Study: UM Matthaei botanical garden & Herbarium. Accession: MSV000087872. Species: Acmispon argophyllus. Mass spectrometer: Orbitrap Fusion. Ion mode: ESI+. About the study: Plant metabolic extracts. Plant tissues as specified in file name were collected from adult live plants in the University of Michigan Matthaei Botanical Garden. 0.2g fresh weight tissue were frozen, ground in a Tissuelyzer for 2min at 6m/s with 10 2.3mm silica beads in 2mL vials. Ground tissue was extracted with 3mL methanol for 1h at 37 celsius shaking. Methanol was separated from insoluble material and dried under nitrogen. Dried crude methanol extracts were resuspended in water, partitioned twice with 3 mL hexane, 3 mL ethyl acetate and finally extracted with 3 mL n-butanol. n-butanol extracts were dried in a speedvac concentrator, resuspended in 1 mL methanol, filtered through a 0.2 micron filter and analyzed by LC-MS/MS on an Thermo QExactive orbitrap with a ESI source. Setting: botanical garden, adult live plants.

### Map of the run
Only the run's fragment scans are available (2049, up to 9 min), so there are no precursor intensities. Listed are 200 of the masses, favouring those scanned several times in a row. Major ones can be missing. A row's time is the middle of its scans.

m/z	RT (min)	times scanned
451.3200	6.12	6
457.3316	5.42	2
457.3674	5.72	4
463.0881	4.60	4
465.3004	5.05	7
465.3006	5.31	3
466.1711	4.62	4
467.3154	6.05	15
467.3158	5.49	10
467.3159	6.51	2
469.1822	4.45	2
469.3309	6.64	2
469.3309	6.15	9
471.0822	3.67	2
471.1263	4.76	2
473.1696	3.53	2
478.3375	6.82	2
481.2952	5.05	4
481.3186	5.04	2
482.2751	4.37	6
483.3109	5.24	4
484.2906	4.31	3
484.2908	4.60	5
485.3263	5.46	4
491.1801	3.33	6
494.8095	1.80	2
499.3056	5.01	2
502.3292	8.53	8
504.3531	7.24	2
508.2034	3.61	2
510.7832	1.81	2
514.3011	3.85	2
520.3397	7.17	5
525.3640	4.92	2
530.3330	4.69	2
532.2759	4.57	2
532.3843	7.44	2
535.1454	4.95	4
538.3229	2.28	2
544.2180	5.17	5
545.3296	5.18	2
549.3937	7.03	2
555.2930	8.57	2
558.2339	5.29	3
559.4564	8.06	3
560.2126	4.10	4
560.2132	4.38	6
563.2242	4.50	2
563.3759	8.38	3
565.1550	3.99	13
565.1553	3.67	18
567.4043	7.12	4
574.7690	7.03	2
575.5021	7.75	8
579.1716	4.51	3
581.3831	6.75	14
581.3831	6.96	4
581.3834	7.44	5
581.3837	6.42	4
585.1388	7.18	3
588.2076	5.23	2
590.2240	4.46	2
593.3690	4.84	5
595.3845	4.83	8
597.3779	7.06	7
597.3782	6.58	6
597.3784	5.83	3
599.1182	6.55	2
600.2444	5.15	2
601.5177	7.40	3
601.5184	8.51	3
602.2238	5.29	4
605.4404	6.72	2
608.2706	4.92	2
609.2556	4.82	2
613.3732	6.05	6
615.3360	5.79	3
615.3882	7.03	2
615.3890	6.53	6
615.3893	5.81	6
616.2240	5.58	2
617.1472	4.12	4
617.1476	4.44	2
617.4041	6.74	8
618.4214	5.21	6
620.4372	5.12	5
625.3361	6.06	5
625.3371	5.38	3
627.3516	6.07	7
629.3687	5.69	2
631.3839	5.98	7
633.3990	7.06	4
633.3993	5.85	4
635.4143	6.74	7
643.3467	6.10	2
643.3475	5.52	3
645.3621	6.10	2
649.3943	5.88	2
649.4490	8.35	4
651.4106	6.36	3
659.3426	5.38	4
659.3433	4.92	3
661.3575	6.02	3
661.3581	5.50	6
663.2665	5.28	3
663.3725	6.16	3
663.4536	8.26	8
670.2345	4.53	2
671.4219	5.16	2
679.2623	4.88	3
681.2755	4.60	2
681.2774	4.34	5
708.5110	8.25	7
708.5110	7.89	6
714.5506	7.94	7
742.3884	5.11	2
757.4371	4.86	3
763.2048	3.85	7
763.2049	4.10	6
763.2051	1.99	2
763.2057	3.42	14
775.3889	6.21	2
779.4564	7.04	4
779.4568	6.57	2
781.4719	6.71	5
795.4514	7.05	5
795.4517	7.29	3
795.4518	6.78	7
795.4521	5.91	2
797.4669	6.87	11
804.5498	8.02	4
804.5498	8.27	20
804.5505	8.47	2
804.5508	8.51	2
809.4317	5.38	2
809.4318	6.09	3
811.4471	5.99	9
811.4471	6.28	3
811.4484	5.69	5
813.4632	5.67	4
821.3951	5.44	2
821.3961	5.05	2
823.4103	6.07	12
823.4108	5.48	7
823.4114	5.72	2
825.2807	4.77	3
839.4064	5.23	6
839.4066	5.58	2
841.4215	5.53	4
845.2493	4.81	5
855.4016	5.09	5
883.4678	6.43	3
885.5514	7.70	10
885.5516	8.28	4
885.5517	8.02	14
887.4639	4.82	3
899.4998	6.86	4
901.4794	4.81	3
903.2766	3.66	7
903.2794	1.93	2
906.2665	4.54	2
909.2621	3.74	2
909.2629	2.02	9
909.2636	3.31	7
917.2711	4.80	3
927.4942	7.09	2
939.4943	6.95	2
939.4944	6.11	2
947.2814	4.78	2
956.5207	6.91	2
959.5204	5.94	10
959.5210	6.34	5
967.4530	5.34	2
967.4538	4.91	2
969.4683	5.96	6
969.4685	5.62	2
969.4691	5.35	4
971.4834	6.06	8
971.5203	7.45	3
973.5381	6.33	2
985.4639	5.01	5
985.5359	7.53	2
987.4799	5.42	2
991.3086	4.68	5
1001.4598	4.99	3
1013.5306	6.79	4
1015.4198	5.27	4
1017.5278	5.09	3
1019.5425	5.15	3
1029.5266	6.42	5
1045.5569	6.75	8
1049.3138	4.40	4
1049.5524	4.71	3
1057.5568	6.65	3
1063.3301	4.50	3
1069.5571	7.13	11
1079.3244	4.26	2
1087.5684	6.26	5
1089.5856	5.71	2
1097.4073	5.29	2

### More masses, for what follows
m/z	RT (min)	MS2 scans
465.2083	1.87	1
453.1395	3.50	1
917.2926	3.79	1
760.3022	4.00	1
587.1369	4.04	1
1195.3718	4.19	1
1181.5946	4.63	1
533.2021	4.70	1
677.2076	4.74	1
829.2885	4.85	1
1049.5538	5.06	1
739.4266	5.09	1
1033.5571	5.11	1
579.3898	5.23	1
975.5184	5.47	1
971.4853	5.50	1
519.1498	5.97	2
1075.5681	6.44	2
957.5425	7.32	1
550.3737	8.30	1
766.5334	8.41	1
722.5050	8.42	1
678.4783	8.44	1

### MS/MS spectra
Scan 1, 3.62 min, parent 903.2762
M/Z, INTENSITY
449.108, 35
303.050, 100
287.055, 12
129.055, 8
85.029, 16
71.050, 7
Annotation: CC1OC(OCC2OC(Oc3c(-c4ccc(O)cc4)oc4cc(OC5OC(CO)C(O)C(O)C5OC5OC(C)C(O)C(O)C5O)cc(O)c4c3=O)C(O)C(O)C2O)C(O)C(O)C1O or a close isomer (C39H50O24, [M+H]+). Estimated probability 0.96. Class: Flavonoids.
Fragment ions: 449.108 = C21H21O11+ | 303.050 = C15H11O7+ | 287.055 = C15H11O6+ | 129.055 = C6H9O3+ | 85.029 = C4H5O2+ | 71.050 = C4H7O+

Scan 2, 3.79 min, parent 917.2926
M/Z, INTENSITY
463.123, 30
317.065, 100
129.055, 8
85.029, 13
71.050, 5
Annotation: Tentatively COc1cc(-c2oc3cc(OC4OC(C)C(O)C(O)C4O)cc(O)c3c(=O)c2OC2OC(COC3OC(C)C(O)C(O)C3O)C(O)C(O)C2OC2OC(C)C(O)C(O)C2O)ccc1O or a related isomer (C40H52O24, [M+H]+). Estimated probability 0.53. Class: Flavonoids.
Fragment ions: 463.123 = C22H23O11+ | 317.065 = C16H13O7+ | 129.055 = C6H9O3+ | 85.029 = C4H5O2+ | 71.050 = C4H7O+

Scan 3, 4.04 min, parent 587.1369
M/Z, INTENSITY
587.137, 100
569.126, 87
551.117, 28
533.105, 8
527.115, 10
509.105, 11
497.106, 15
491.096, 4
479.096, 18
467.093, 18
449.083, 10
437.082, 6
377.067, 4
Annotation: Level 3: C26H28O14 | [M+Na]+ | Schaftoside or isomer | O=c1cc(-c2ccc(O)cc2)oc2c(C3OCC(O)C(O)C3O)c(O)c(C3OC(CO)C(O)C(O)C3O)c(O)c12 Alternative with the same formula: Isoschaftoside (O=c1cc(-c2ccc(O)cc2)oc2c(C3OC(CO)C(O)C(O)C3O)c(O)c(C3OCC(O)C(O)C3O)c(O)c12).
Fragment ions: 587.137 = precursor | 569.126 = C26H26NaO13+ (loss of H2O) | 527.115 = C24H24NaO12+ (loss of C2H4O2) | 509.105 = C24H22NaO11+ (loss of C2H6O3) | 497.106 = C23H22NaO11+ (loss of C3H6O3) | 449.083 = C22H18NaO9+ (loss of C4H10O5)

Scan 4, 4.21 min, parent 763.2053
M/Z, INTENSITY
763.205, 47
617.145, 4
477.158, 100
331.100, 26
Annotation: Clitorin, CC1OC(OCC2OC(Oc3c(-c4ccc(O)cc4)oc4cc(O)cc(O)c4c3=O)C(OC3OC(C)C(O)C(O)C3O)C(O)C2O)C(O)C(O)C1O or a close isomer (C33H40O19, [M+Na]+). Estimated probability 0.97. Class: Flavonoids.
Possible structures for C33H40O19 [M+Na]+ (probability): Clitorin, CC1OC(OCC2OC(Oc3c(-c4ccc(O)cc4)oc4cc(O)cc(O)c4c3=O)C(OC3OC(C)C(O)C(O)C3O)C(O)C2O)C(O)C(O)C1O: 22% | CC1OC(OCC2OC(Oc3c(-c4ccc(O)cc4)oc4cc(O)cc(O)c4c3=O)C(O)C(OC3OC(C)C(O)C(O)C3O)C2O)C(O)C(O)C1O: 9% | something else: 69%
Fragment ions: 763.205 = precursor | 477.158 = C18H30NaO13+ | 331.100 = C12H20NaO9+

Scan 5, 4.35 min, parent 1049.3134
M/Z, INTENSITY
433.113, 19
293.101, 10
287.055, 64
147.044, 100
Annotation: Tentatively CC1OC(Oc2cc(O)c3c(=O)c(OC4OC(C)C(O)C(OC5OC(COC(=O)C=Cc6ccc(O)cc6)C(O)C(O)C5O)C4OC4OC(CO)C(O)C(O)C4O)c(-c4ccc(O)cc4)oc3c2)C(O)C(O)C1O or a related isomer (C48H56O26, [M+H]+). Estimated probability 0.53. Class: Flavonoids.
Fragment ions: 433.113 = C21H21O10+ | 293.101 = C15H17O6+ | 287.055 = C15H11O6+ | 147.044 = C9H7O2+

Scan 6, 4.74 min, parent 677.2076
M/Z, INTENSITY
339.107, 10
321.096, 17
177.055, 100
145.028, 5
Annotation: helonioside A, COc1cc(C=CC(=O)OCC2OC(CO)(OC3OC(CO)C(O)C(O)C3O)C(OC(=O)C=Cc3ccc(O)c(OC)c3)C2O)ccc1O or a close isomer (C32H38O17, [M+H-H2O]+). Estimated probability 0.95. Class: Cinnamic acids and derivatives.
Fragment ions: 339.107 = C16H19O8+ | 321.096 = C16H17O7+ | 177.055 = C10H9O3+ | 145.028 = C9H5O2+

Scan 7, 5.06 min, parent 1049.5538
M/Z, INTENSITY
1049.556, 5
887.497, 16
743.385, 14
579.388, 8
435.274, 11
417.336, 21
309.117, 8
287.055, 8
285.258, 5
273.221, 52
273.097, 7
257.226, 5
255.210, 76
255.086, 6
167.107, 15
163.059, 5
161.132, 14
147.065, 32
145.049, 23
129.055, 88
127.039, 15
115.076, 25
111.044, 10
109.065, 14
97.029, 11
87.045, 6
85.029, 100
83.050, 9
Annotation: Tentatively CC(CCC1(O)OC2CC3C4CCC5CC(OC6OC(CO)C(OC7OC(CO)C(O)C(O)C7OC7OC(C)C(O)C(O)C7O)C(O)C6O)CCC5(C)C4CCC3(C)C2C1C)COC1OC(CO)C(O)C(O)C1O or a related isomer (C51H86O23, [M+H-H2O]+). Estimated probability 0.52. Class: Steroids and steroid derivatives.
Fragment ions: 1049.556 = precursor | 887.497 = C45H75O17+ (loss of C6H10O5) | 743.385 = C37H59O15+ | 579.388 = C33H55O8+ | 435.274 = C25H39O6+ | 417.336 = C27H45O3+ | 309.117 = C12H21O9+ | 287.055 = C15H11O6+ | 285.258 = C21H33+ | 273.221 = C19H29O+ | 273.097 = C12H17O7+ | 257.226 = C19H29+ | 255.210 = C19H27+ | 255.086 = C12H15O6+ | 167.107 = C10H15O2+ | 161.132 = C12H17+ | 147.065 = C6H11O4+ | 145.049 = C6H9O4+ | 129.055 = C6H9O3+ | 127.039 = C6H7O3+ | 115.076 = C6H11O2+ | 111.044 = C6H7O2+ | 109.065 = C7H9O+ | 97.029 = C5H5O2+ | 87.045 = C4H7O2+ | 85.029 = C4H5O2+ | 83.050 = C5H7O+

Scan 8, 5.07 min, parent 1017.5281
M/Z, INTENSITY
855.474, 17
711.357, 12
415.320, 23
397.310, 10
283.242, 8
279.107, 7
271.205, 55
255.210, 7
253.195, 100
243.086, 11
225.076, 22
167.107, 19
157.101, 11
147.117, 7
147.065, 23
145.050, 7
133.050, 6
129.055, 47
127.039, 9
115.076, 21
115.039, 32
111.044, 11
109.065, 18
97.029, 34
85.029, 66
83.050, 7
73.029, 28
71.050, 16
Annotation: Tentatively coreajaponins A, CC(CCC1(O)OC2CC3C4CC=C5CC(OC6OC(CO)C(OC7OCC(O)C(O)C7O)C(O)C6OC6OC(C)C(O)C(O)C6O)CCC5(C)C4CCC3(C)C2C1C)COC1OC(CO)C(O)C(O)C1O or a related isomer (C50H82O22, [M+H-H2O]+). Estimated probability 0.52. Class: Steroids and steroid derivatives.
Fragment ions: 855.474 = C44H71O16+ (loss of C6H10O5) | 711.357 = C36H55O14+ | 415.320 = C27H43O3+ | 397.310 = C27H41O2+ | 283.242 = C21H31+ | 279.107 = C11H19O8+ | 271.205 = C19H27O+ | 255.210 = C19H27+ | 253.195 = C19H25+ | 243.086 = C11H15O6+ | 225.076 = C11H13O5+ | 167.107 = C10H15O2+ | 157.101 = C12H13+ | 147.117 = C11H15+ | 147.065 = C6H11O4+ | 145.050 = C6H9O4+ | 133.050 = C5H9O4+ | 129.055 = C6H9O3+ | 127.039 = C6H7O3+ | 115.076 = C6H11O2+ | 115.039 = C5H7O3+ | 111.044 = C6H7O2+ | 109.065 = C7H9O+ | 97.029 = C5H5O2+ | 85.029 = C4H5O2+ | 83.050 = C5H7O+ | 73.029 = C3H5O2+ | 71.050 = C4H7O+

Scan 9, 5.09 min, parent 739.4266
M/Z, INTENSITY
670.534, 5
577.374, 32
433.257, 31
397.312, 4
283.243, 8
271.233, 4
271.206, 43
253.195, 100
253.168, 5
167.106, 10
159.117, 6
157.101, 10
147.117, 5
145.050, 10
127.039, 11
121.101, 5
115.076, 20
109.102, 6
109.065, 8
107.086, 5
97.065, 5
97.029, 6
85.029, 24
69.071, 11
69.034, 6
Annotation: Tentatively CC(CCC1(O)OC2CC3C4CC=C5CC(OC6OC(CO)C(O)C(O)C6O)CCC5(C)C4CCC3(C)C2C1C)COC1OC(CO)C(O)C(O)C1O or a related isomer (C39H64O14, [M+H-H2O]+). Estimated probability 0.51. Class: Steroids and steroid derivatives.
Possible structures (probability): CC(CCC1(O)OC2CC3C4CC=C5CC(OC6OC(CO)C(O)C(O)C6O)CCC5(C)C4CCC3(C)C2C1C)COC1OC(CO)C(O)C(O)C1O as [M+H-H2O]+: 13% | Funkioside C, CC1CCC2(OC1)OC1CC3C4CC=C5CC(OC6OC(CO)C(OC7OC(CO)C(O)C(O)C7O)C(O)C6O)CCC5(C)C4CCC3(C)C1C2C as [M+H]+: 13% | Melongoside F, CC1CCC2(OC1)OC1CC3C4CC=C5CC(OC6OC(CO)C(O)C(O)C6OC6OC(CO)C(O)C(O)C6O)CCC5(C)C4CCC3(C)C1C2C as [M+H]+: 7% | CC1CCC2(OC1)OC1CC3C4CC=C5CC(OC6OC(CO)C(O)C(OC7OC(CO)C(O)C(O)C7O)C6O)CCC5(C)C4CCC3(C)C1C2C as [M+H]+: 4% | something else: 63%
Fragment ions: 577.374 = C33H53O8+ (loss of C6H10O5) | 433.257 = C25H37O6+ | 397.312 = C27H41O2+ | 283.243 = C21H31+ | 271.206 = C19H27O+ | 253.195 = C19H25+ | 167.106 = C10H15O2+ | 159.117 = C12H15+ | 157.101 = C12H13+ | 147.117 = C11H15+ | 145.050 = C6H9O4+ | 127.039 = C6H7O3+ | 121.101 = C9H13+ | 115.076 = C6H11O2+ | 109.102 = C8H13+ | 109.065 = C7H9O+ | 107.086 = C8H11+ | 97.065 = C6H9O+ | 97.029 = C5H5O2+ | 85.029 = C4H5O2+ | 69.071 = C5H9+ | 69.034 = C4H5O+

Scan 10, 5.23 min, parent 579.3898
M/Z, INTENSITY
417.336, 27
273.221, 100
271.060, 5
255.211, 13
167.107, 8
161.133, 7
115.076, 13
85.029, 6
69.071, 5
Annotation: Likely Timosaponin a1, CC1CCC2(OC1)OC1CC3C4CCC5CC(OC6OC(CO)C(O)C(O)C6O)CCC5(C)C4CCC3(C)C1C2C or a close isomer (C33H54O8, [M+H]+). Estimated probability 0.90.
Possible structures (probability): Timosaponin a1, CC1CCC2(OC1)OC1CC3C4CCC5CC(OC6OC(CO)C(O)C(O)C6O)CCC5(C)C4CCC3(C)C1C2C as [M+H]+: 50% | Asparagoside B, CC(CCC1(O)OC2CC3C4CCC5CC(O)CCC5(C)C4CCC3(C)C2C1C)COC1OC(CO)C(O)C(O)C1O as [M+H-H2O]+: 5% | CC1CCC2(OC1)OC1CC3C4CCC5CC(OC(O)C(O)=C(O)C(O)CCO)CCC5(C)C4CCC3(C)C1C2C as [M+H]+: 3% | something else: 42%
Fragment ions: 417.336 = C27H45O3+ (loss of C6H10O5) | 273.221 = C19H29O+ | 271.060 = C15H11O5+ | 255.211 = C19H27+ | 167.107 = C10H15O2+ | 161.133 = C12H17+ | 115.076 = C6H11O2+ | 85.029 = C4H5O2+ | 69.071 = C5H9+

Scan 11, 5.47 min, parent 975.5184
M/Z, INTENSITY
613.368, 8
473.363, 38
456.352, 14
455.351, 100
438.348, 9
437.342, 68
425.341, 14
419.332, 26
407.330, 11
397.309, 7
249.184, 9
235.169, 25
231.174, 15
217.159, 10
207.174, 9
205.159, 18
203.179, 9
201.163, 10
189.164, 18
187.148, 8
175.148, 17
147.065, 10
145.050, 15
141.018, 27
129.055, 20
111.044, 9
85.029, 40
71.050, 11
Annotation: Tentatively CC1OC(OC2C(OC3C(OC4CCC5(C)C(CCC6(C)C5CC=C5C7CC(C)(CO)C(O)C(O)C7(C)CCC56C)C4(C)CO)OC(C(=O)O)C(O)C3O)OC(CO)C(O)C2O)C(O)C(O)C1O or a related isomer (C48H78O20, [M+H]+). Estimated probability 0.51. Class: Prenol lipids.
Fragment ions: 473.363 = C30H49O4+ | 455.351 = C30H47O3+ | 437.342 = C30H45O2+ | 425.341 = C29H45O2+ | 419.332 = C30H43O+ | 407.330 = C29H43O+ | 397.309 = C27H41O2+ | 249.184 = C16H25O2+ | 235.169 = C15H23O2+ | 231.174 = C16H23O+ | 217.159 = C15H21O+ | 207.174 = C14H23O+ | 205.159 = C14H21O+ | 203.179 = C15H23+ | 201.163 = C15H21+ | 189.164 = C14H21+ | 187.148 = C14H19+ | 175.148 = C13H19+ | 147.065 = C6H11O4+ | 145.050 = C6H9O4+ | 141.018 = C6H5O4+ | 129.055 = C6H9O3+ | 111.044 = C6H7O2+ | 85.029 = C4H5O2+ | 71.050 = C4H7O+

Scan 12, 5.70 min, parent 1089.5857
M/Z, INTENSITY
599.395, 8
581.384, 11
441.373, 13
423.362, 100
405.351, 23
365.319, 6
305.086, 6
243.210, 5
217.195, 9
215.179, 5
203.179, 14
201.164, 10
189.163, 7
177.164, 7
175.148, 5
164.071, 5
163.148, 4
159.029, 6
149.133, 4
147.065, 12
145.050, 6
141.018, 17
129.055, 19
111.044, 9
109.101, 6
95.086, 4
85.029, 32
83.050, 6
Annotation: Tentatively CC1OC(OC2C(OC3C(OC4CCC5(C)C(CCC6(C)C5CC=C5C7CC(C)(C)CC(OC8OC(C)C(O)C(O)C8O)C7(C)CCC56C)C4(C)CO)OC(C(=O)O)C(O)C3O)OC(CO)C(O)C2O)C(O)C(O)C1O or a related isomer (C54H88O22, [M+H]+). Estimated probability 0.52.
Fragment ions: 599.395 = C36H55O7+ | 441.373 = C30H49O2+ | 423.362 = C30H47O+ | 405.351 = C30H45+ | 365.319 = C27H41+ | 305.086 = C12H17O9+ | 243.210 = C18H27+ | 217.195 = C16H25+ | 215.179 = C16H23+ | 203.179 = C15H23+ | 201.164 = C15H21+ | 189.163 = C14H21+ | 177.164 = C13H21+ | 175.148 = C13H19+ | 163.148 = C12H19+ | 159.029 = C6H7O5+ | 147.065 = C6H11O4+ | 145.050 = C6H9O4+ | 141.018 = C6H5O4+ | 129.055 = C6H9O3+ | 111.044 = C6H7O2+ | 109.101 = C8H13+ | 95.086 = C7H11+ | 85.029 = C4H5O2+ | 83.050 = C5H7O+

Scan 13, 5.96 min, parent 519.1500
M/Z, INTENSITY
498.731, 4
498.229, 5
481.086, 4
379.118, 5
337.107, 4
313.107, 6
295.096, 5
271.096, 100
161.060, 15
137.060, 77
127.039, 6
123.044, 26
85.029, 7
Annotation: Tentatively 6'-Malonyl-3-Glu Medicarpin (NMR), COc1ccc2c(c1)OC1c3ccc(OC4OC(COC(=O)CC(=O)O)C(O)C(O)C4O)cc3OCC21 or a related isomer (C25H26O12, [M+H]+). Estimated probability 0.60. Class: Isoflavonoids.
Fragment ions: 379.118 = C22H19O6+ (loss of C3H8O6) | 337.107 = C20H17O5+ (loss of C5H10O7) | 313.107 = C18H17O5+ | 295.096 = C18H15O4+ | 271.096 = C16H15O4+ | 161.060 = C10H9O2+ | 137.060 = C8H9O2+ | 127.039 = C6H7O3+ | 123.044 = C7H7O2+ | 85.029 = C4H5O2+

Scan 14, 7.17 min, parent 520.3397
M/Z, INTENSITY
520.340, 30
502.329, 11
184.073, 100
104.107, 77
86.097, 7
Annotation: Fragments are those of a lysophosphatidylcholine. Mass fits LPC 18:2, C26H50NO7P, as [M+H]+.
Fragment ions: 520.340 = precursor | 502.329 = C26H49NO6P+ (loss of H2O) | 184.073 = C5H15NO4P+ | 104.107 = C5H14NO+ | 86.097 = C5H12N+

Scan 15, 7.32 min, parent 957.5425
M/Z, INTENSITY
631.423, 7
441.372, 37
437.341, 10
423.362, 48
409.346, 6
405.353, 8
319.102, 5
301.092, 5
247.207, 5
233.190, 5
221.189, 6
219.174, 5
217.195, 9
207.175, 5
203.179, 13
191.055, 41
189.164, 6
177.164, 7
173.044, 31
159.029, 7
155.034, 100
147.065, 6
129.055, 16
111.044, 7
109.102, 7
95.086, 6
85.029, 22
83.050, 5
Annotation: Tentatively COC(=O)C1OC(OC2CCC3(C)C(CCC4(C)C3CC=C3C5CC(C)(C)CC(O)C5(C)CCC34C)C2(C)CO)C(OC2OC(CO)C(O)C(O)C2OC2OC(C)C(O)C(O)C2O)C(O)C1O or a related isomer (C49H80O18, [M+H]+). Estimated probability 0.51.
Fragment ions: 631.423 = C37H59O8+ | 441.372 = C30H49O2+ | 437.341 = C30H45O2+ | 423.362 = C30H47O+ | 409.346 = C29H45O+ | 405.353 = C30H45+ | 319.102 = C13H19O9+ | 301.092 = C13H17O8+ | 247.207 = C17H27O+ | 233.190 = C16H25O+ | 221.189 = C15H25O+ | 219.174 = C15H23O+ | 217.195 = C16H25+ | 207.175 = C14H23O+ | 203.179 = C15H23+ | 191.055 = C7H11O6+ | 189.164 = C14H21+ | 177.164 = C13H21+ | 173.044 = C7H9O5+ | 159.029 = C6H7O5+ | 155.034 = C7H7O4+ | 147.065 = C6H11O4+ | 129.055 = C6H9O3+ | 111.044 = C6H7O2+ | 109.102 = C8H13+ | 95.086 = C7H11+ | 85.029 = C4H5O2+ | 83.050 = C5H7O+

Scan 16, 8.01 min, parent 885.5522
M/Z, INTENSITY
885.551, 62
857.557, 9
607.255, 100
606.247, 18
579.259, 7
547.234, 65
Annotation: Tentatively Pheophytin-b, C=Cc1c(C)c2cc3nc(c4c5[nH]c(cc6nc(cc1[nH]2)C(C=O)=C6CC)c(C)c5C(=O)C4C(=O)OC)C(CCC(=O)OCC=C(C)CCCC(C)CCCC(C)CCCC(C)C)C3C or a related isomer (C55H72N4O6, [M+H]+). Estimated probability 0.67. Class: Tetrapyrroles and derivatives.
Fragment ions: 885.551 = precursor | 857.557 = C54H73N4O5+ (loss of CO) | 607.255 = C35H35N4O6+ | 606.247 = C35H34N4O6+• | 579.259 = C34H35N4O5+ | 547.234 = C33H31N4O4+

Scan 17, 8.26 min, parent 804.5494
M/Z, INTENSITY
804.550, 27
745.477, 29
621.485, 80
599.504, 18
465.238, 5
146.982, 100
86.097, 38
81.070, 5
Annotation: A weak lead: PC 36:4, C44H80NO8P, [M+Na]+. Estimated probability 0.60.
Fragment ions: 804.550 = precursor | 745.477 = C41H71NaO8P+ (loss of C3H9N) | 465.238 = C23H39NaO6P+ | 146.982 = C2H5NaO4P+ | 86.097 = C5H12N+ | 81.070 = C6H9+

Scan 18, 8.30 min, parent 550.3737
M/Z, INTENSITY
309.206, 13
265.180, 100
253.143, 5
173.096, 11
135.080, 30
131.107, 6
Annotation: [M+NH4]+ of C31H48O7; best candidate, uncertain: CCCCOCCOCC(O)COc1ccc(C(C)(C)c2ccc(OCC(O)COCCCC)cc2)cc1. Estimated probability 0.65. Class: Benzene and substituted derivatives.
Possible structures for C31H48O7 [M+NH4]+ (probability): CCCCOCCOCC(O)COc1ccc(C(C)(C)c2ccc(OCC(O)COCCCC)cc2)cc1: 65% | CC(C)COCCOCC(O)COc1ccc(C(C)(C)c2ccc(OCC(O)COCC(C)C)cc2)cc1 (in silico): 3% | something else: 32%
Fragment ions: 309.206 = C18H29O4+ | 265.180 = C16H25O3+ | 253.143 = C14H21O4+ | 173.096 = C12H13O+ | 135.080 = C9H11O+ | 131.107 = C7H15O2+

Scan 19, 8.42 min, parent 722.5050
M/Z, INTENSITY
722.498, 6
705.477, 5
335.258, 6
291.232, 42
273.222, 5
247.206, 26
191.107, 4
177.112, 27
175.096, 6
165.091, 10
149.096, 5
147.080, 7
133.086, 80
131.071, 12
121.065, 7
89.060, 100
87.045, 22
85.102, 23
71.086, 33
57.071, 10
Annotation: Tentatively CCCCCCCCCc1ccc(OCCOCCOCCOCCOCCOCCOCCOCCOCCOCCOCCO)cc1 or a related isomer (C37H68O12, [M+NH4]+). Estimated probability 0.52.
Possible structures for C37H68O12 [M+NH4]+ (probability): CCCCCCCCCc1ccc(OCCOCCOCCOCCOCCOCCOCCOCCOCCOCCOCCO)cc1: 37% | CCCCCCC(C)(C)c1ccc(OCCOCCOCCOCCOCCOCCOCCOCCOCCOCCOCCO)cc1: 11% | CCC(C)CCC(CC)c1ccc(OCCOCCOCCOCCOCCOCCOCCOCCOCCOCCOCCO)cc1: 6% | something else: 46%
Fragment ions: 722.498 = precursor | 705.477 = C37H69O12+ (loss of NH3) | 335.258 = C21H35O3+ | 291.232 = C19H31O2+ | 273.222 = C19H29O+ | 247.206 = C17H27O+ | 191.107 = C12H15O2+ | 177.112 = C8H17O4+ | 175.096 = C8H15O4+ | 165.091 = C10H13O2+ | 149.096 = C10H13O+ | 147.080 = C10H11O+ | 133.086 = C6H13O3+ | 131.071 = C6H11O3+ | 121.065 = C8H9O+ | 89.060 = C4H9O2+ | 87.045 = C4H7O2+ | 85.102 = C6H13+ | 71.086 = C5H11+ | 57.071 = C4H9+

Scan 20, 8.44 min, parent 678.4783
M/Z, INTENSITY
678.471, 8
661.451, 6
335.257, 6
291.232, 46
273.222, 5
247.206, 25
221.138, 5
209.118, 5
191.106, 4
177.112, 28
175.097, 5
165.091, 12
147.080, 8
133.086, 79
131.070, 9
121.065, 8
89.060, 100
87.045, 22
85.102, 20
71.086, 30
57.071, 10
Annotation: Tentatively CCCCCCCCCc1ccc(OCCOCCOCCOCCOCCOCCOCCOCCOCCOCCO)cc1 or a related isomer (C35H64O11, [M+NH4]+). Estimated probability 0.52. Class: Phenol ethers.
Possible structures for C35H64O11 [M+NH4]+ (probability): CCCCCCCCCc1ccc(OCCOCCOCCOCCOCCOCCOCCOCCOCCOCCO)cc1: 18% | CCCCCCC(C)(C)c1ccc(OCCOCCOCCOCCOCCOCCOCCOCCOCCOCCO)cc1: 14% | CC(C)CC(C)CC(C)c1ccc(OCCOCCOCCOCCOCCOCCOCCOCCOCCOCCO)cc1: 6% | something else: 62%
Fragment ions: 661.451 = C35H65O11+ (loss of NH3) | 335.257 = C21H35O3+ | 291.232 = C19H31O2+ | 273.222 = C19H29O+ | 247.206 = C17H27O+ | 221.138 = C10H21O5+ | 209.118 = C12H17O3+ | 191.106 = C12H15O2+ | 177.112 = C8H17O4+ | 175.097 = C8H15O4+ | 165.091 = C10H13O2+ | 147.080 = C10H11O+ | 133.086 = C6H13O3+ | 131.070 = C6H11O3+ | 121.065 = C8H9O+ | 89.060 = C4H9O2+ | 87.045 = C4H7O2+ | 85.102 = C6H13+ | 71.086 = C5H11+ | 57.071 = C4H9+

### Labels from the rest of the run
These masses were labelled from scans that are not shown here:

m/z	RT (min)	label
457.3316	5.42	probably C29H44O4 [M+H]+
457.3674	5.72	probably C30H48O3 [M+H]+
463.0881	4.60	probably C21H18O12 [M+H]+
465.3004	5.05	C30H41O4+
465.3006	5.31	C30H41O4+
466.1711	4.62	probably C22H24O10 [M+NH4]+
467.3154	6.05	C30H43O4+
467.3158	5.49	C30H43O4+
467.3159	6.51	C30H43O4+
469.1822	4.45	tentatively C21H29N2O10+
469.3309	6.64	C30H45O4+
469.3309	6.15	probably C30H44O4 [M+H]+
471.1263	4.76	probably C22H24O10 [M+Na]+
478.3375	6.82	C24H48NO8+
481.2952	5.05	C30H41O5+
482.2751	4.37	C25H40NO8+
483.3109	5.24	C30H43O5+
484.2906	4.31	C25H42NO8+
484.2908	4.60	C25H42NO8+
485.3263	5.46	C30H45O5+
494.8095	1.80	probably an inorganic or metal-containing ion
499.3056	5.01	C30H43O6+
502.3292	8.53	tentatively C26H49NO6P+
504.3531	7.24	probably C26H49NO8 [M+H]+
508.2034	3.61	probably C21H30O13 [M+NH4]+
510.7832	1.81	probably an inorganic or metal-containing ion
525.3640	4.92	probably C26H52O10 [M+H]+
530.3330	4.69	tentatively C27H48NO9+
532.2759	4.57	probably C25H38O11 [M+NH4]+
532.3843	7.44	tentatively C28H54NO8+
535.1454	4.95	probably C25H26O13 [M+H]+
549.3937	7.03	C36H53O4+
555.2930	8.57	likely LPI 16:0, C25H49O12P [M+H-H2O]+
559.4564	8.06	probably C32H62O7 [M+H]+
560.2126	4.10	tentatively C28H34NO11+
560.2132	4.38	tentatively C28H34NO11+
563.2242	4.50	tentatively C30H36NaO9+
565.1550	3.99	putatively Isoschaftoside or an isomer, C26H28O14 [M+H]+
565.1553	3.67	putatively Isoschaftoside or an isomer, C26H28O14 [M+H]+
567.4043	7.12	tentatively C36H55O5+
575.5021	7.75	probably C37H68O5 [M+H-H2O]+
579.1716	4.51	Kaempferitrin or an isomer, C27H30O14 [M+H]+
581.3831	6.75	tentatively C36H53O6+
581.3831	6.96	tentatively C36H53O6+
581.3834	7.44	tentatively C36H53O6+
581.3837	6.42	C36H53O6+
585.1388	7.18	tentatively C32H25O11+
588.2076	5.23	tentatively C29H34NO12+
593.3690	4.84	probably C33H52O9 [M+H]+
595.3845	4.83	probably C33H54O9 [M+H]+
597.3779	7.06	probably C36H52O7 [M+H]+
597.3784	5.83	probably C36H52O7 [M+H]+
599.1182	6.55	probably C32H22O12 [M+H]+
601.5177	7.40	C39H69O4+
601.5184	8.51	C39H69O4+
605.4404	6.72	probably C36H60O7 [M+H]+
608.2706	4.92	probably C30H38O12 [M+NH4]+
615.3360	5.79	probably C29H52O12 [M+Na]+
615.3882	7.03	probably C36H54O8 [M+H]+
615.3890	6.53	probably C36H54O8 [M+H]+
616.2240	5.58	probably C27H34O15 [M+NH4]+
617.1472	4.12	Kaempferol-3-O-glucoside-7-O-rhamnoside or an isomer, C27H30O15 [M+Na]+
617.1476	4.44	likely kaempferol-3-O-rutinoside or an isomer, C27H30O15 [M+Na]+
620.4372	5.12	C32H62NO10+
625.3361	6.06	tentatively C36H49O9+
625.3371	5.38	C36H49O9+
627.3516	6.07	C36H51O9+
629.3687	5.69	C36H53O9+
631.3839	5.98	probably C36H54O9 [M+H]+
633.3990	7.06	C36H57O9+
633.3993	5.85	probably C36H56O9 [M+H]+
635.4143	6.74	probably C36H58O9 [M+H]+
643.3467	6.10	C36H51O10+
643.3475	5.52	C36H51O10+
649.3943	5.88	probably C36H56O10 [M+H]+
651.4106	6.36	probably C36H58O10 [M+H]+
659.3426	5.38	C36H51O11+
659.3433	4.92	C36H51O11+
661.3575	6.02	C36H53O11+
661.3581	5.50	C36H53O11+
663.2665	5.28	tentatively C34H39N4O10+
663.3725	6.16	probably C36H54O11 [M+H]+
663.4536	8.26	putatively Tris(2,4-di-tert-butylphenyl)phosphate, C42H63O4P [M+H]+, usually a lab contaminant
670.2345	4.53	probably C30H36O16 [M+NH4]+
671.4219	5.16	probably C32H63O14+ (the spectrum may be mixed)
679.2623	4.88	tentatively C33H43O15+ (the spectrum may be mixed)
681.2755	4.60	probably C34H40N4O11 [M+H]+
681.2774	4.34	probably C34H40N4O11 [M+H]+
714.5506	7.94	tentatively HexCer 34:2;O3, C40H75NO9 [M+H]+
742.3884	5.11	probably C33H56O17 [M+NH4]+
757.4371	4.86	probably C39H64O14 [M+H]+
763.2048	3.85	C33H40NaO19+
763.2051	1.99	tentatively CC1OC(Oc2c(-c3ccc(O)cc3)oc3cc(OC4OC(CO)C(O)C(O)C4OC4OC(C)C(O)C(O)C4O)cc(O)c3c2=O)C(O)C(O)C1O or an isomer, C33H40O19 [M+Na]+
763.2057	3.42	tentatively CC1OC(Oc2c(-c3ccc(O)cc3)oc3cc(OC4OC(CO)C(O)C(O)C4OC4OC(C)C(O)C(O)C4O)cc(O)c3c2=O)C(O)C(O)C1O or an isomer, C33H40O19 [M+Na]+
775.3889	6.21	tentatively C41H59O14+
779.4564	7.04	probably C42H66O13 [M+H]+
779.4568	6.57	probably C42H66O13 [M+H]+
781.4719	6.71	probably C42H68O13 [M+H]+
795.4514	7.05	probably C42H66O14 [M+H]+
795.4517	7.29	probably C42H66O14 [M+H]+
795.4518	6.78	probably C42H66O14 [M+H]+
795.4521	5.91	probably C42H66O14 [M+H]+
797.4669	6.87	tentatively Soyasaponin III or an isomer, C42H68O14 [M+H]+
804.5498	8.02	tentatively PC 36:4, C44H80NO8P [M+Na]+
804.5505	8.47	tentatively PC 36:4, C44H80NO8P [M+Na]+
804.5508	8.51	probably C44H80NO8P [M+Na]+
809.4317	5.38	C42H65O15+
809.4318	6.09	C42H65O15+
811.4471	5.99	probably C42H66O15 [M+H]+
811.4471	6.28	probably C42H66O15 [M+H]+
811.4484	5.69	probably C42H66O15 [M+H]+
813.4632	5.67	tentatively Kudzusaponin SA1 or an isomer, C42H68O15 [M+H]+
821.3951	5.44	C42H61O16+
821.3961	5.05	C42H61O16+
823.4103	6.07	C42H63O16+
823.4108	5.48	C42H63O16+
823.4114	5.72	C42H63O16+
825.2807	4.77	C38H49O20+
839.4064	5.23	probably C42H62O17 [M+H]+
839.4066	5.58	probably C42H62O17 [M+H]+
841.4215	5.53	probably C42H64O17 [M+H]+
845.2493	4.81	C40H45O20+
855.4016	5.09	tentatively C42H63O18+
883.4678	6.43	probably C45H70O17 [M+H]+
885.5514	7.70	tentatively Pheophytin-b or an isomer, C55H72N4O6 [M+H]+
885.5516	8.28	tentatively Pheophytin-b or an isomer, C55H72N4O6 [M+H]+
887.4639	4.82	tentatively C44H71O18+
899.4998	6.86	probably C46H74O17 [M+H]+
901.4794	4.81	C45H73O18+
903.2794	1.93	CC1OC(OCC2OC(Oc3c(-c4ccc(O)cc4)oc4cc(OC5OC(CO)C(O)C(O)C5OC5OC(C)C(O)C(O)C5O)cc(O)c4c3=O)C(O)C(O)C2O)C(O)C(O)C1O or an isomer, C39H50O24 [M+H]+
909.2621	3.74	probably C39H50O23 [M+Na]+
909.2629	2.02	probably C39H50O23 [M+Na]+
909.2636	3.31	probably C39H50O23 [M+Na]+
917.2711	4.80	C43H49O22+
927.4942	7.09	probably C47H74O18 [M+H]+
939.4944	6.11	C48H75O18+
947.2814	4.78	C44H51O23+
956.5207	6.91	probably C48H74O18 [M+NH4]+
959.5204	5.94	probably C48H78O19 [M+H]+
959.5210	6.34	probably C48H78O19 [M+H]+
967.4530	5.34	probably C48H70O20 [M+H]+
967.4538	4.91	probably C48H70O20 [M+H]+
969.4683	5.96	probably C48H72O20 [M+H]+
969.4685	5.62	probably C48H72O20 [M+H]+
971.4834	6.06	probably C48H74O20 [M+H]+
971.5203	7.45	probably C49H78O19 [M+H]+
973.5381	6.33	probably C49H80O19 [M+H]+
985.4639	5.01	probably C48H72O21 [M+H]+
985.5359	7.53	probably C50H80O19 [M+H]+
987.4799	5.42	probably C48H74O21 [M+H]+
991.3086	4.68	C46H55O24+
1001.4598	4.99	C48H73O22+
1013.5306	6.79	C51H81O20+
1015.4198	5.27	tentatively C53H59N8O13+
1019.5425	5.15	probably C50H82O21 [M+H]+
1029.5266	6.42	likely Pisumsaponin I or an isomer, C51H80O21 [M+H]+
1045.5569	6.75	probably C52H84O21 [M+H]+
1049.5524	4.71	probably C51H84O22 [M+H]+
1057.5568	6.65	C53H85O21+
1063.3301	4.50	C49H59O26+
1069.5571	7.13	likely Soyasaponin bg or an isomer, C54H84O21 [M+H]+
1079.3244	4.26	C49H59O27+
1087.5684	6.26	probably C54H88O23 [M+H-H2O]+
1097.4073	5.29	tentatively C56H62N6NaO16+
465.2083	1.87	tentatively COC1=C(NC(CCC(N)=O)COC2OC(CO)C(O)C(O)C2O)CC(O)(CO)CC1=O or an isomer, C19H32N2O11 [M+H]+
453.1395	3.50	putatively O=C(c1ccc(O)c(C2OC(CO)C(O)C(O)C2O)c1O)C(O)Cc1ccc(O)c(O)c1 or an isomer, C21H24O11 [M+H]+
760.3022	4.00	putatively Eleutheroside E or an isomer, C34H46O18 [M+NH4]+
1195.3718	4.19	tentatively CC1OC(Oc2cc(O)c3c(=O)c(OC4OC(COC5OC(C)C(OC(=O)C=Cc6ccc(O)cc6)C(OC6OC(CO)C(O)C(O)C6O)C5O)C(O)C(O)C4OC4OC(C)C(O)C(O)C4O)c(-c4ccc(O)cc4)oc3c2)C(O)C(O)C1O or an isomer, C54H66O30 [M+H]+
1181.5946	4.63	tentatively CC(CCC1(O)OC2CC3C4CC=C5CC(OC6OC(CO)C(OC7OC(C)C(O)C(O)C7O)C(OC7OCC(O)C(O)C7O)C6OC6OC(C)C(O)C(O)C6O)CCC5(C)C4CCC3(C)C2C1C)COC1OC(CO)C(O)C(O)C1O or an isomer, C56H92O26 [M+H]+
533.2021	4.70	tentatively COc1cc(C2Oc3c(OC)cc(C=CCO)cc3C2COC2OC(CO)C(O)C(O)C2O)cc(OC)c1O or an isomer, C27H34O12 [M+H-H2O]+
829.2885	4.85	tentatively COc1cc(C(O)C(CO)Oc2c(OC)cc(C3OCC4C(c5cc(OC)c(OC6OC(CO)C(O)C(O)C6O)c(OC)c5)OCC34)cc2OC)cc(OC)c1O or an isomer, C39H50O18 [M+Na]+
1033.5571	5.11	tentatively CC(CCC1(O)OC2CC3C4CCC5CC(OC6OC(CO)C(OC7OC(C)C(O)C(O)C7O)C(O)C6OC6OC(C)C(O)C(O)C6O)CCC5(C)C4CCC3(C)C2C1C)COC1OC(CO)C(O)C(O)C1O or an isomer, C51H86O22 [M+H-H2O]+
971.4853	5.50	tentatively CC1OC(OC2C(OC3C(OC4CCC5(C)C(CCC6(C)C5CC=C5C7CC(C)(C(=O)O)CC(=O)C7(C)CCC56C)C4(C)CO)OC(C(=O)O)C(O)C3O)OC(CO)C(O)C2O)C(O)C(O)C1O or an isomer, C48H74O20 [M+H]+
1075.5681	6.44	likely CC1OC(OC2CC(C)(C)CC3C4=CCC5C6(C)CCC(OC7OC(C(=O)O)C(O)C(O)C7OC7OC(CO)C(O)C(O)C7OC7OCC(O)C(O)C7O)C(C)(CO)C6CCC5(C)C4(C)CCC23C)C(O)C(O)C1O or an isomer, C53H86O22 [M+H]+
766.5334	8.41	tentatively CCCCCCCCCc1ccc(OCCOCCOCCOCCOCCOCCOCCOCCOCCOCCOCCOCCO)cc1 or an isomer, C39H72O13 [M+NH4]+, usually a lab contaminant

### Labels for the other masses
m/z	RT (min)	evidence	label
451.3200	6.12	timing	probably [M+H-H2O]+ of the molecule that gives 469.3309 (C30H44O4)
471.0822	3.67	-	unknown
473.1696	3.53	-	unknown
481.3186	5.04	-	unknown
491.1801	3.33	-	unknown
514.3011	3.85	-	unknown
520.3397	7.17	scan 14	LPC 18:2, C26H50NO7P [M+H]+
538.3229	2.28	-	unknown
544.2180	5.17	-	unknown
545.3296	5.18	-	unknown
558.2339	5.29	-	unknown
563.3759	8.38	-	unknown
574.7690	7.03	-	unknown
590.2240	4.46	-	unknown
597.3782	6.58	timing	probably [M+H-H2O]+ of the molecule that gives 615.3890 (C36H54O8)
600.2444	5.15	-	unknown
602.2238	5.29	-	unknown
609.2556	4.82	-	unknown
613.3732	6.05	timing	probably [M+H-H2O]+ of the molecule that gives 631.3839 (C36H54O9)
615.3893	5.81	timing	probably [M+H-H2O]+ of the molecule that gives 633.3993 (C36H56O9)
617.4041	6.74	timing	probably [M+H-H2O]+ of the molecule that gives 635.4143 (C36H58O9)
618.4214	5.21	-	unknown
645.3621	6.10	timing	probably [M+H-H2O]+ of the molecule that gives 663.3725 (C36H54O11)
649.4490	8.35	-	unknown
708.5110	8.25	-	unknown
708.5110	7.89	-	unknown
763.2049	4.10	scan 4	Clitorin or an isomer, C33H40O19 [M+Na]+
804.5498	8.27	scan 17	tentatively PC 36:4, C44H80NO8P [M+Na]+
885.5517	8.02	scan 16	tentatively Pheophytin-b or an isomer, C55H72N4O6 [M+H]+
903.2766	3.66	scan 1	CC1OC(OCC2OC(Oc3c(-c4ccc(O)cc4)oc4cc(OC5OC(CO)C(O)C(O)C5OC5OC(C)C(O)C(O)C5O)cc(O)c4c3=O)C(O)C(O)C2O)C(O)C(O)C1O or an isomer, C39H50O24 [M+H]+
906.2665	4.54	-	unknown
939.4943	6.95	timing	probably [M+H]+ of the molecule that gives 956.5207 (C48H74O18)
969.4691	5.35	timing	probably [M+H-H2O]+ of the molecule that gives 987.4799 (C48H74O21)
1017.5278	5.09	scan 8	tentatively coreajaponins A or an isomer, C50H82O22 [M+H-H2O]+
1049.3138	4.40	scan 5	tentatively CC1OC(Oc2cc(O)c3c(=O)c(OC4OC(C)C(O)C(OC5OC(COC(=O)C=Cc6ccc(O)cc6)C(O)C(O)C5O)C4OC4OC(CO)C(O)C(O)C4O)c(-c4ccc(O)cc4)oc3c2)C(O)C(O)C1O or an isomer, C48H56O26 [M+H]+
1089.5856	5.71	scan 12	tentatively CC1OC(OC2C(OC3C(OC4CCC5(C)C(CCC6(C)C5CC=C5C7CC(C)(C)CC(OC8OC(C)C(O)C(O)C8O)C7(C)CCC56C)C4(C)CO)OC(C(=O)O)C(O)C3O)OC(CO)C(O)C2O)C(O)C(O)C1O or an isomer, C54H88O22 [M+H]+
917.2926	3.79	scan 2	tentatively COc1cc(-c2oc3cc(OC4OC(C)C(O)C(O)C4O)cc(O)c3c(=O)c2OC2OC(COC3OC(C)C(O)C(O)C3O)C(O)C(O)C2OC2OC(C)C(O)C(O)C2O)ccc1O or an isomer, C40H52O24 [M+H]+
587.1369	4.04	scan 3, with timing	tentatively Schaftoside or an isomer, C26H28O14 [M+Na]+, though it may just be [M+Na]+ of the molecule that gives 565.1550 (putatively Isoschaftoside or an isomer)
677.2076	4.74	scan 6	helonioside A or an isomer, C32H38O17 [M+H-H2O]+
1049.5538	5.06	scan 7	tentatively CC(CCC1(O)OC2CC3C4CCC5CC(OC6OC(CO)C(OC7OC(CO)C(O)C(O)C7OC7OC(C)C(O)C(O)C7O)C(O)C6O)CCC5(C)C4CCC3(C)C2C1C)COC1OC(CO)C(O)C(O)C1O or an isomer, C51H86O23 [M+H-H2O]+
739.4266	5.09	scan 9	tentatively CC(CCC1(O)OC2CC3C4CC=C5CC(OC6OC(CO)C(O)C(O)C6O)CCC5(C)C4CCC3(C)C2C1C)COC1OC(CO)C(O)C(O)C1O or an isomer, C39H64O14 [M+H-H2O]+
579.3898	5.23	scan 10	likely Timosaponin a1 or an isomer, C33H54O8 [M+H]+
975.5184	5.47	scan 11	tentatively CC1OC(OC2C(OC3C(OC4CCC5(C)C(CCC6(C)C5CC=C5C7CC(C)(CO)C(O)C(O)C7(C)CCC56C)C4(C)CO)OC(C(=O)O)C(O)C3O)OC(CO)C(O)C2O)C(O)C(O)C1O or an isomer, C48H78O20 [M+H]+
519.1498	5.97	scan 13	tentatively 6'-Malonyl-3-Glu Medicarpin (NMR) or an isomer, C25H26O12 [M+H]+
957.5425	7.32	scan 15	tentatively COC(=O)C1OC(OC2CCC3(C)C(CCC4(C)C3CC=C3C5CC(C)(C)CC(O)C5(C)CCC34C)C2(C)CO)C(OC2OC(CO)C(O)C(O)C2OC2OC(C)C(O)C(O)C2O)C(O)C1O or an isomer, C49H80O18 [M+H]+
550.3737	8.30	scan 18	tentatively CCCCOCCOCC(O)COc1ccc(C(C)(C)c2ccc(OCC(O)COCCCC)cc2)cc1, C31H48O7 [M+NH4]+, usually a lab contaminant
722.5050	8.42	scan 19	tentatively CCCCCCCCCc1ccc(OCCOCCOCCOCCOCCOCCOCCOCCOCCOCCOCCO)cc1 or an isomer, C37H68O12 [M+NH4]+, usually a lab contaminant
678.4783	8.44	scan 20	tentatively CCCCCCCCCc1ccc(OCCOCCOCCOCCOCCOCCOCCOCCOCCOCCO)cc1 or an isomer, C35H64O11 [M+NH4]+, usually a lab contaminant

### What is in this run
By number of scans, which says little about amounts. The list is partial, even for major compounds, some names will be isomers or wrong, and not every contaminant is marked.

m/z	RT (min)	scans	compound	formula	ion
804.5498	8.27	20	tentatively PC 36:4	C44H80NO8P	[M+Na]+
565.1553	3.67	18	putatively Isoschaftoside or an isomer	C26H28O14	[M+H]+
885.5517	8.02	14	tentatively Pheophytin-b or an isomer	C55H72N4O6	[M+H]+
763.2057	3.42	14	tentatively CC1OC(Oc2c(-c3ccc(O)cc3)oc3cc(OC4OC(CO)C(O)C(O)C4OC4OC(C)C(O)C(O)C4O)cc(O)c3c2=O)C(O)C(O)C1O or an isomer	C33H40O19	[M+Na]+
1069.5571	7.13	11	likely Soyasaponin bg or an isomer	C54H84O21	[M+H]+
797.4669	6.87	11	tentatively Soyasaponin III or an isomer	C42H68O14	[M+H]+
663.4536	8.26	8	putatively Tris(2,4-di-tert-butylphenyl)phosphate, usually a lab contaminant	C42H63O4P	[M+H]+
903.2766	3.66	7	CC1OC(OCC2OC(Oc3c(-c4ccc(O)cc4)oc4cc(OC5OC(CO)C(O)C(O)C5OC5OC(C)C(O)C(O)C5O)cc(O)c4c3=O)C(O)C(O)C2O)C(O)C(O)C1O or an isomer	C39H50O24	[M+H]+
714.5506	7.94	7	tentatively HexCer 34:2;O3	C40H75NO9	[M+H]+
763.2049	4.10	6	Clitorin or an isomer	C33H40O19	[M+Na]+
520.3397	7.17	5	LPC 18:2	C26H50NO7P	[M+H]+
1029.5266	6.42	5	likely Pisumsaponin I or an isomer	C51H80O21	[M+H]+
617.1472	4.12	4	Kaempferol-3-O-glucoside-7-O-rhamnoside or an isomer	C27H30O15	[M+Na]+
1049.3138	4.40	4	tentatively CC1OC(Oc2cc(O)c3c(=O)c(OC4OC(C)C(O)C(OC5OC(COC(=O)C=Cc6ccc(O)cc6)C(O)C(O)C5O)C4OC4OC(CO)C(O)C(O)C4O)c(-c4ccc(O)cc4)oc3c2)C(O)C(O)C1O or an isomer	C48H56O26	[M+H]+
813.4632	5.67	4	tentatively Kudzusaponin SA1 or an isomer	C42H68O15	[M+H]+
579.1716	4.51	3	Kaempferitrin or an isomer	C27H30O14	[M+H]+
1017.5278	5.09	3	tentatively coreajaponins A or an isomer	C50H82O22	[M+H-H2O]+
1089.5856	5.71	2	tentatively CC1OC(OC2C(OC3C(OC4CCC5(C)C(CCC6(C)C5CC=C5C7CC(C)(C)CC(OC8OC(C)C(O)C(O)C8O)C7(C)CCC56C)C4(C)CO)OC(C(=O)O)C(O)C3O)OC(CO)C(O)C2O)C(O)C(O)C1O or an isomer	C54H88O22	[M+H]+
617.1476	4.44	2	likely kaempferol-3-O-rutinoside or an isomer	C27H30O15	[M+Na]+
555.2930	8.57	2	likely LPI 16:0	C25H49O12P	[M+H-H2O]+
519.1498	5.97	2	tentatively 6'-Malonyl-3-Glu Medicarpin (NMR) or an isomer	C25H26O12	[M+H]+
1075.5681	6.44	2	likely CC1OC(OC2CC(C)(C)CC3C4=CCC5C6(C)CCC(OC7OC(C(=O)O)C(O)C(O)C7OC7OC(CO)C(O)C(O)C7OC7OCC(O)C(O)C7O)C(C)(CO)C6CCC5(C)C4(C)CCC23C)C(O)C(O)C1O or an isomer	C53H86O22	[M+H]+
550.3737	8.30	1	tentatively CCCCOCCOCC(O)COc1ccc(C(C)(C)c2ccc(OCC(O)COCCCC)cc2)cc1, usually a lab contaminant	C31H48O7	[M+NH4]+
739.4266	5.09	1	tentatively CC(CCC1(O)OC2CC3C4CC=C5CC(OC6OC(CO)C(O)C(O)C6O)CCC5(C)C4CCC3(C)C2C1C)COC1OC(CO)C(O)C(O)C1O or an isomer	C39H64O14	[M+H-H2O]+
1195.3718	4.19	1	tentatively CC1OC(Oc2cc(O)c3c(=O)c(OC4OC(COC5OC(C)C(OC(=O)C=Cc6ccc(O)cc6)C(OC6OC(CO)C(O)C(O)C6O)C5O)C(O)C(O)C4OC4OC(C)C(O)C(O)C4O)c(-c4ccc(O)cc4)oc3c2)C(O)C(O)C1O or an isomer	C54H66O30	[M+H]+
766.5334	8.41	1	tentatively CCCCCCCCCc1ccc(OCCOCCOCCOCCOCCOCCOCCOCCOCCOCCOCCOCCO)cc1 or an isomer, usually a lab contaminant	C39H72O13	[M+NH4]+
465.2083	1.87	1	tentatively COC1=C(NC(CCC(N)=O)COC2OC(CO)C(O)C(O)C2O)CC(O)(CO)CC1=O or an isomer	C19H32N2O11	[M+H]+
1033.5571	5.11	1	tentatively CC(CCC1(O)OC2CC3C4CCC5CC(OC6OC(CO)C(OC7OC(C)C(O)C(O)C7O)C(O)C6OC6OC(C)C(O)C(O)C6O)CCC5(C)C4CCC3(C)C2C1C)COC1OC(CO)C(O)C(O)C1O or an isomer	C51H86O22	[M+H-H2O]+
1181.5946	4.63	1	tentatively CC(CCC1(O)OC2CC3C4CC=C5CC(OC6OC(CO)C(OC7OC(C)C(O)C(O)C7O)C(OC7OCC(O)C(O)C7O)C6OC6OC(C)C(O)C(O)C6O)CCC5(C)C4CCC3(C)C2C1C)COC1OC(CO)C(O)C(O)C1O or an isomer	C56H92O26	[M+H]+
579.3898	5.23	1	likely Timosaponin a1 or an isomer	C33H54O8	[M+H]+
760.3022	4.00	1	putatively Eleutheroside E or an isomer	C34H46O18	[M+NH4]+
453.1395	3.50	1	putatively O=C(c1ccc(O)c(C2OC(CO)C(O)C(O)C2O)c1O)C(O)Cc1ccc(O)c(O)c1 or an isomer	C21H24O11	[M+H]+
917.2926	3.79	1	tentatively COc1cc(-c2oc3cc(OC4OC(C)C(O)C(O)C4O)cc(O)c3c(=O)c2OC2OC(COC3OC(C)C(O)C(O)C3O)C(O)C(O)C2OC2OC(C)C(O)C(O)C2O)ccc1O or an isomer	C40H52O24	[M+H]+
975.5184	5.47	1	tentatively CC1OC(OC2C(OC3C(OC4CCC5(C)C(CCC6(C)C5CC=C5C7CC(C)(CO)C(O)C(O)C7(C)CCC56C)C4(C)CO)OC(C(=O)O)C(O)C3O)OC(CO)C(O)C2O)C(O)C(O)C1O or an isomer	C48H78O20	[M+H]+
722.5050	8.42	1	tentatively CCCCCCCCCc1ccc(OCCOCCOCCOCCOCCOCCOCCOCCOCCOCCOCCO)cc1 or an isomer, usually a lab contaminant	C37H68O12	[M+NH4]+
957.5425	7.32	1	tentatively COC(=O)C1OC(OC2CCC3(C)C(CCC4(C)C3CC=C3C5CC(C)(C)CC(O)C5(C)CCC34C)C2(C)CO)C(OC2OC(CO)C(O)C(O)C2OC2OC(C)C(O)C(O)C2O)C(O)C1O or an isomer	C49H80O18	[M+H]+
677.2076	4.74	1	helonioside A or an isomer	C32H38O17	[M+H-H2O]+
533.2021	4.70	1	tentatively COc1cc(C2Oc3c(OC)cc(C=CCO)cc3C2COC2OC(CO)C(O)C(O)C2O)cc(OC)c1O or an isomer	C27H34O12	[M+H-H2O]+
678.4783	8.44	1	tentatively CCCCCCCCCc1ccc(OCCOCCOCCOCCOCCOCCOCCOCCOCCOCCO)cc1 or an isomer, usually a lab contaminant	C35H64O11	[M+NH4]+
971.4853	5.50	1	tentatively CC1OC(OC2C(OC3C(OC4CCC5(C)C(CCC6(C)C5CC=C5C7CC(C)(C(=O)O)CC(=O)C7(C)CCC56C)C4(C)CO)OC(C(=O)O)C(O)C3O)OC(CO)C(O)C2O)C(O)C(O)C1O or an isomer	C48H74O20	[M+H]+
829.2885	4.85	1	tentatively COc1cc(C(O)C(CO)Oc2c(OC)cc(C3OCC4C(c5cc(OC)c(OC6OC(CO)C(O)C(O)C6O)c(OC)c5)OCC34)cc2OC)cc(OC)c1O or an isomer	C39H50O18	[M+Na]+
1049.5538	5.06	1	tentatively CC(CCC1(O)OC2CC3C4CCC5CC(OC6OC(CO)C(OC7OC(CO)C(O)C(O)C7OC7OC(C)C(O)C(O)C7O)C(O)C6O)CCC5(C)C4CCC3(C)C2C1C)COC1OC(CO)C(O)C(O)C1O or an isomer	C51H86O23	[M+H-H2O]+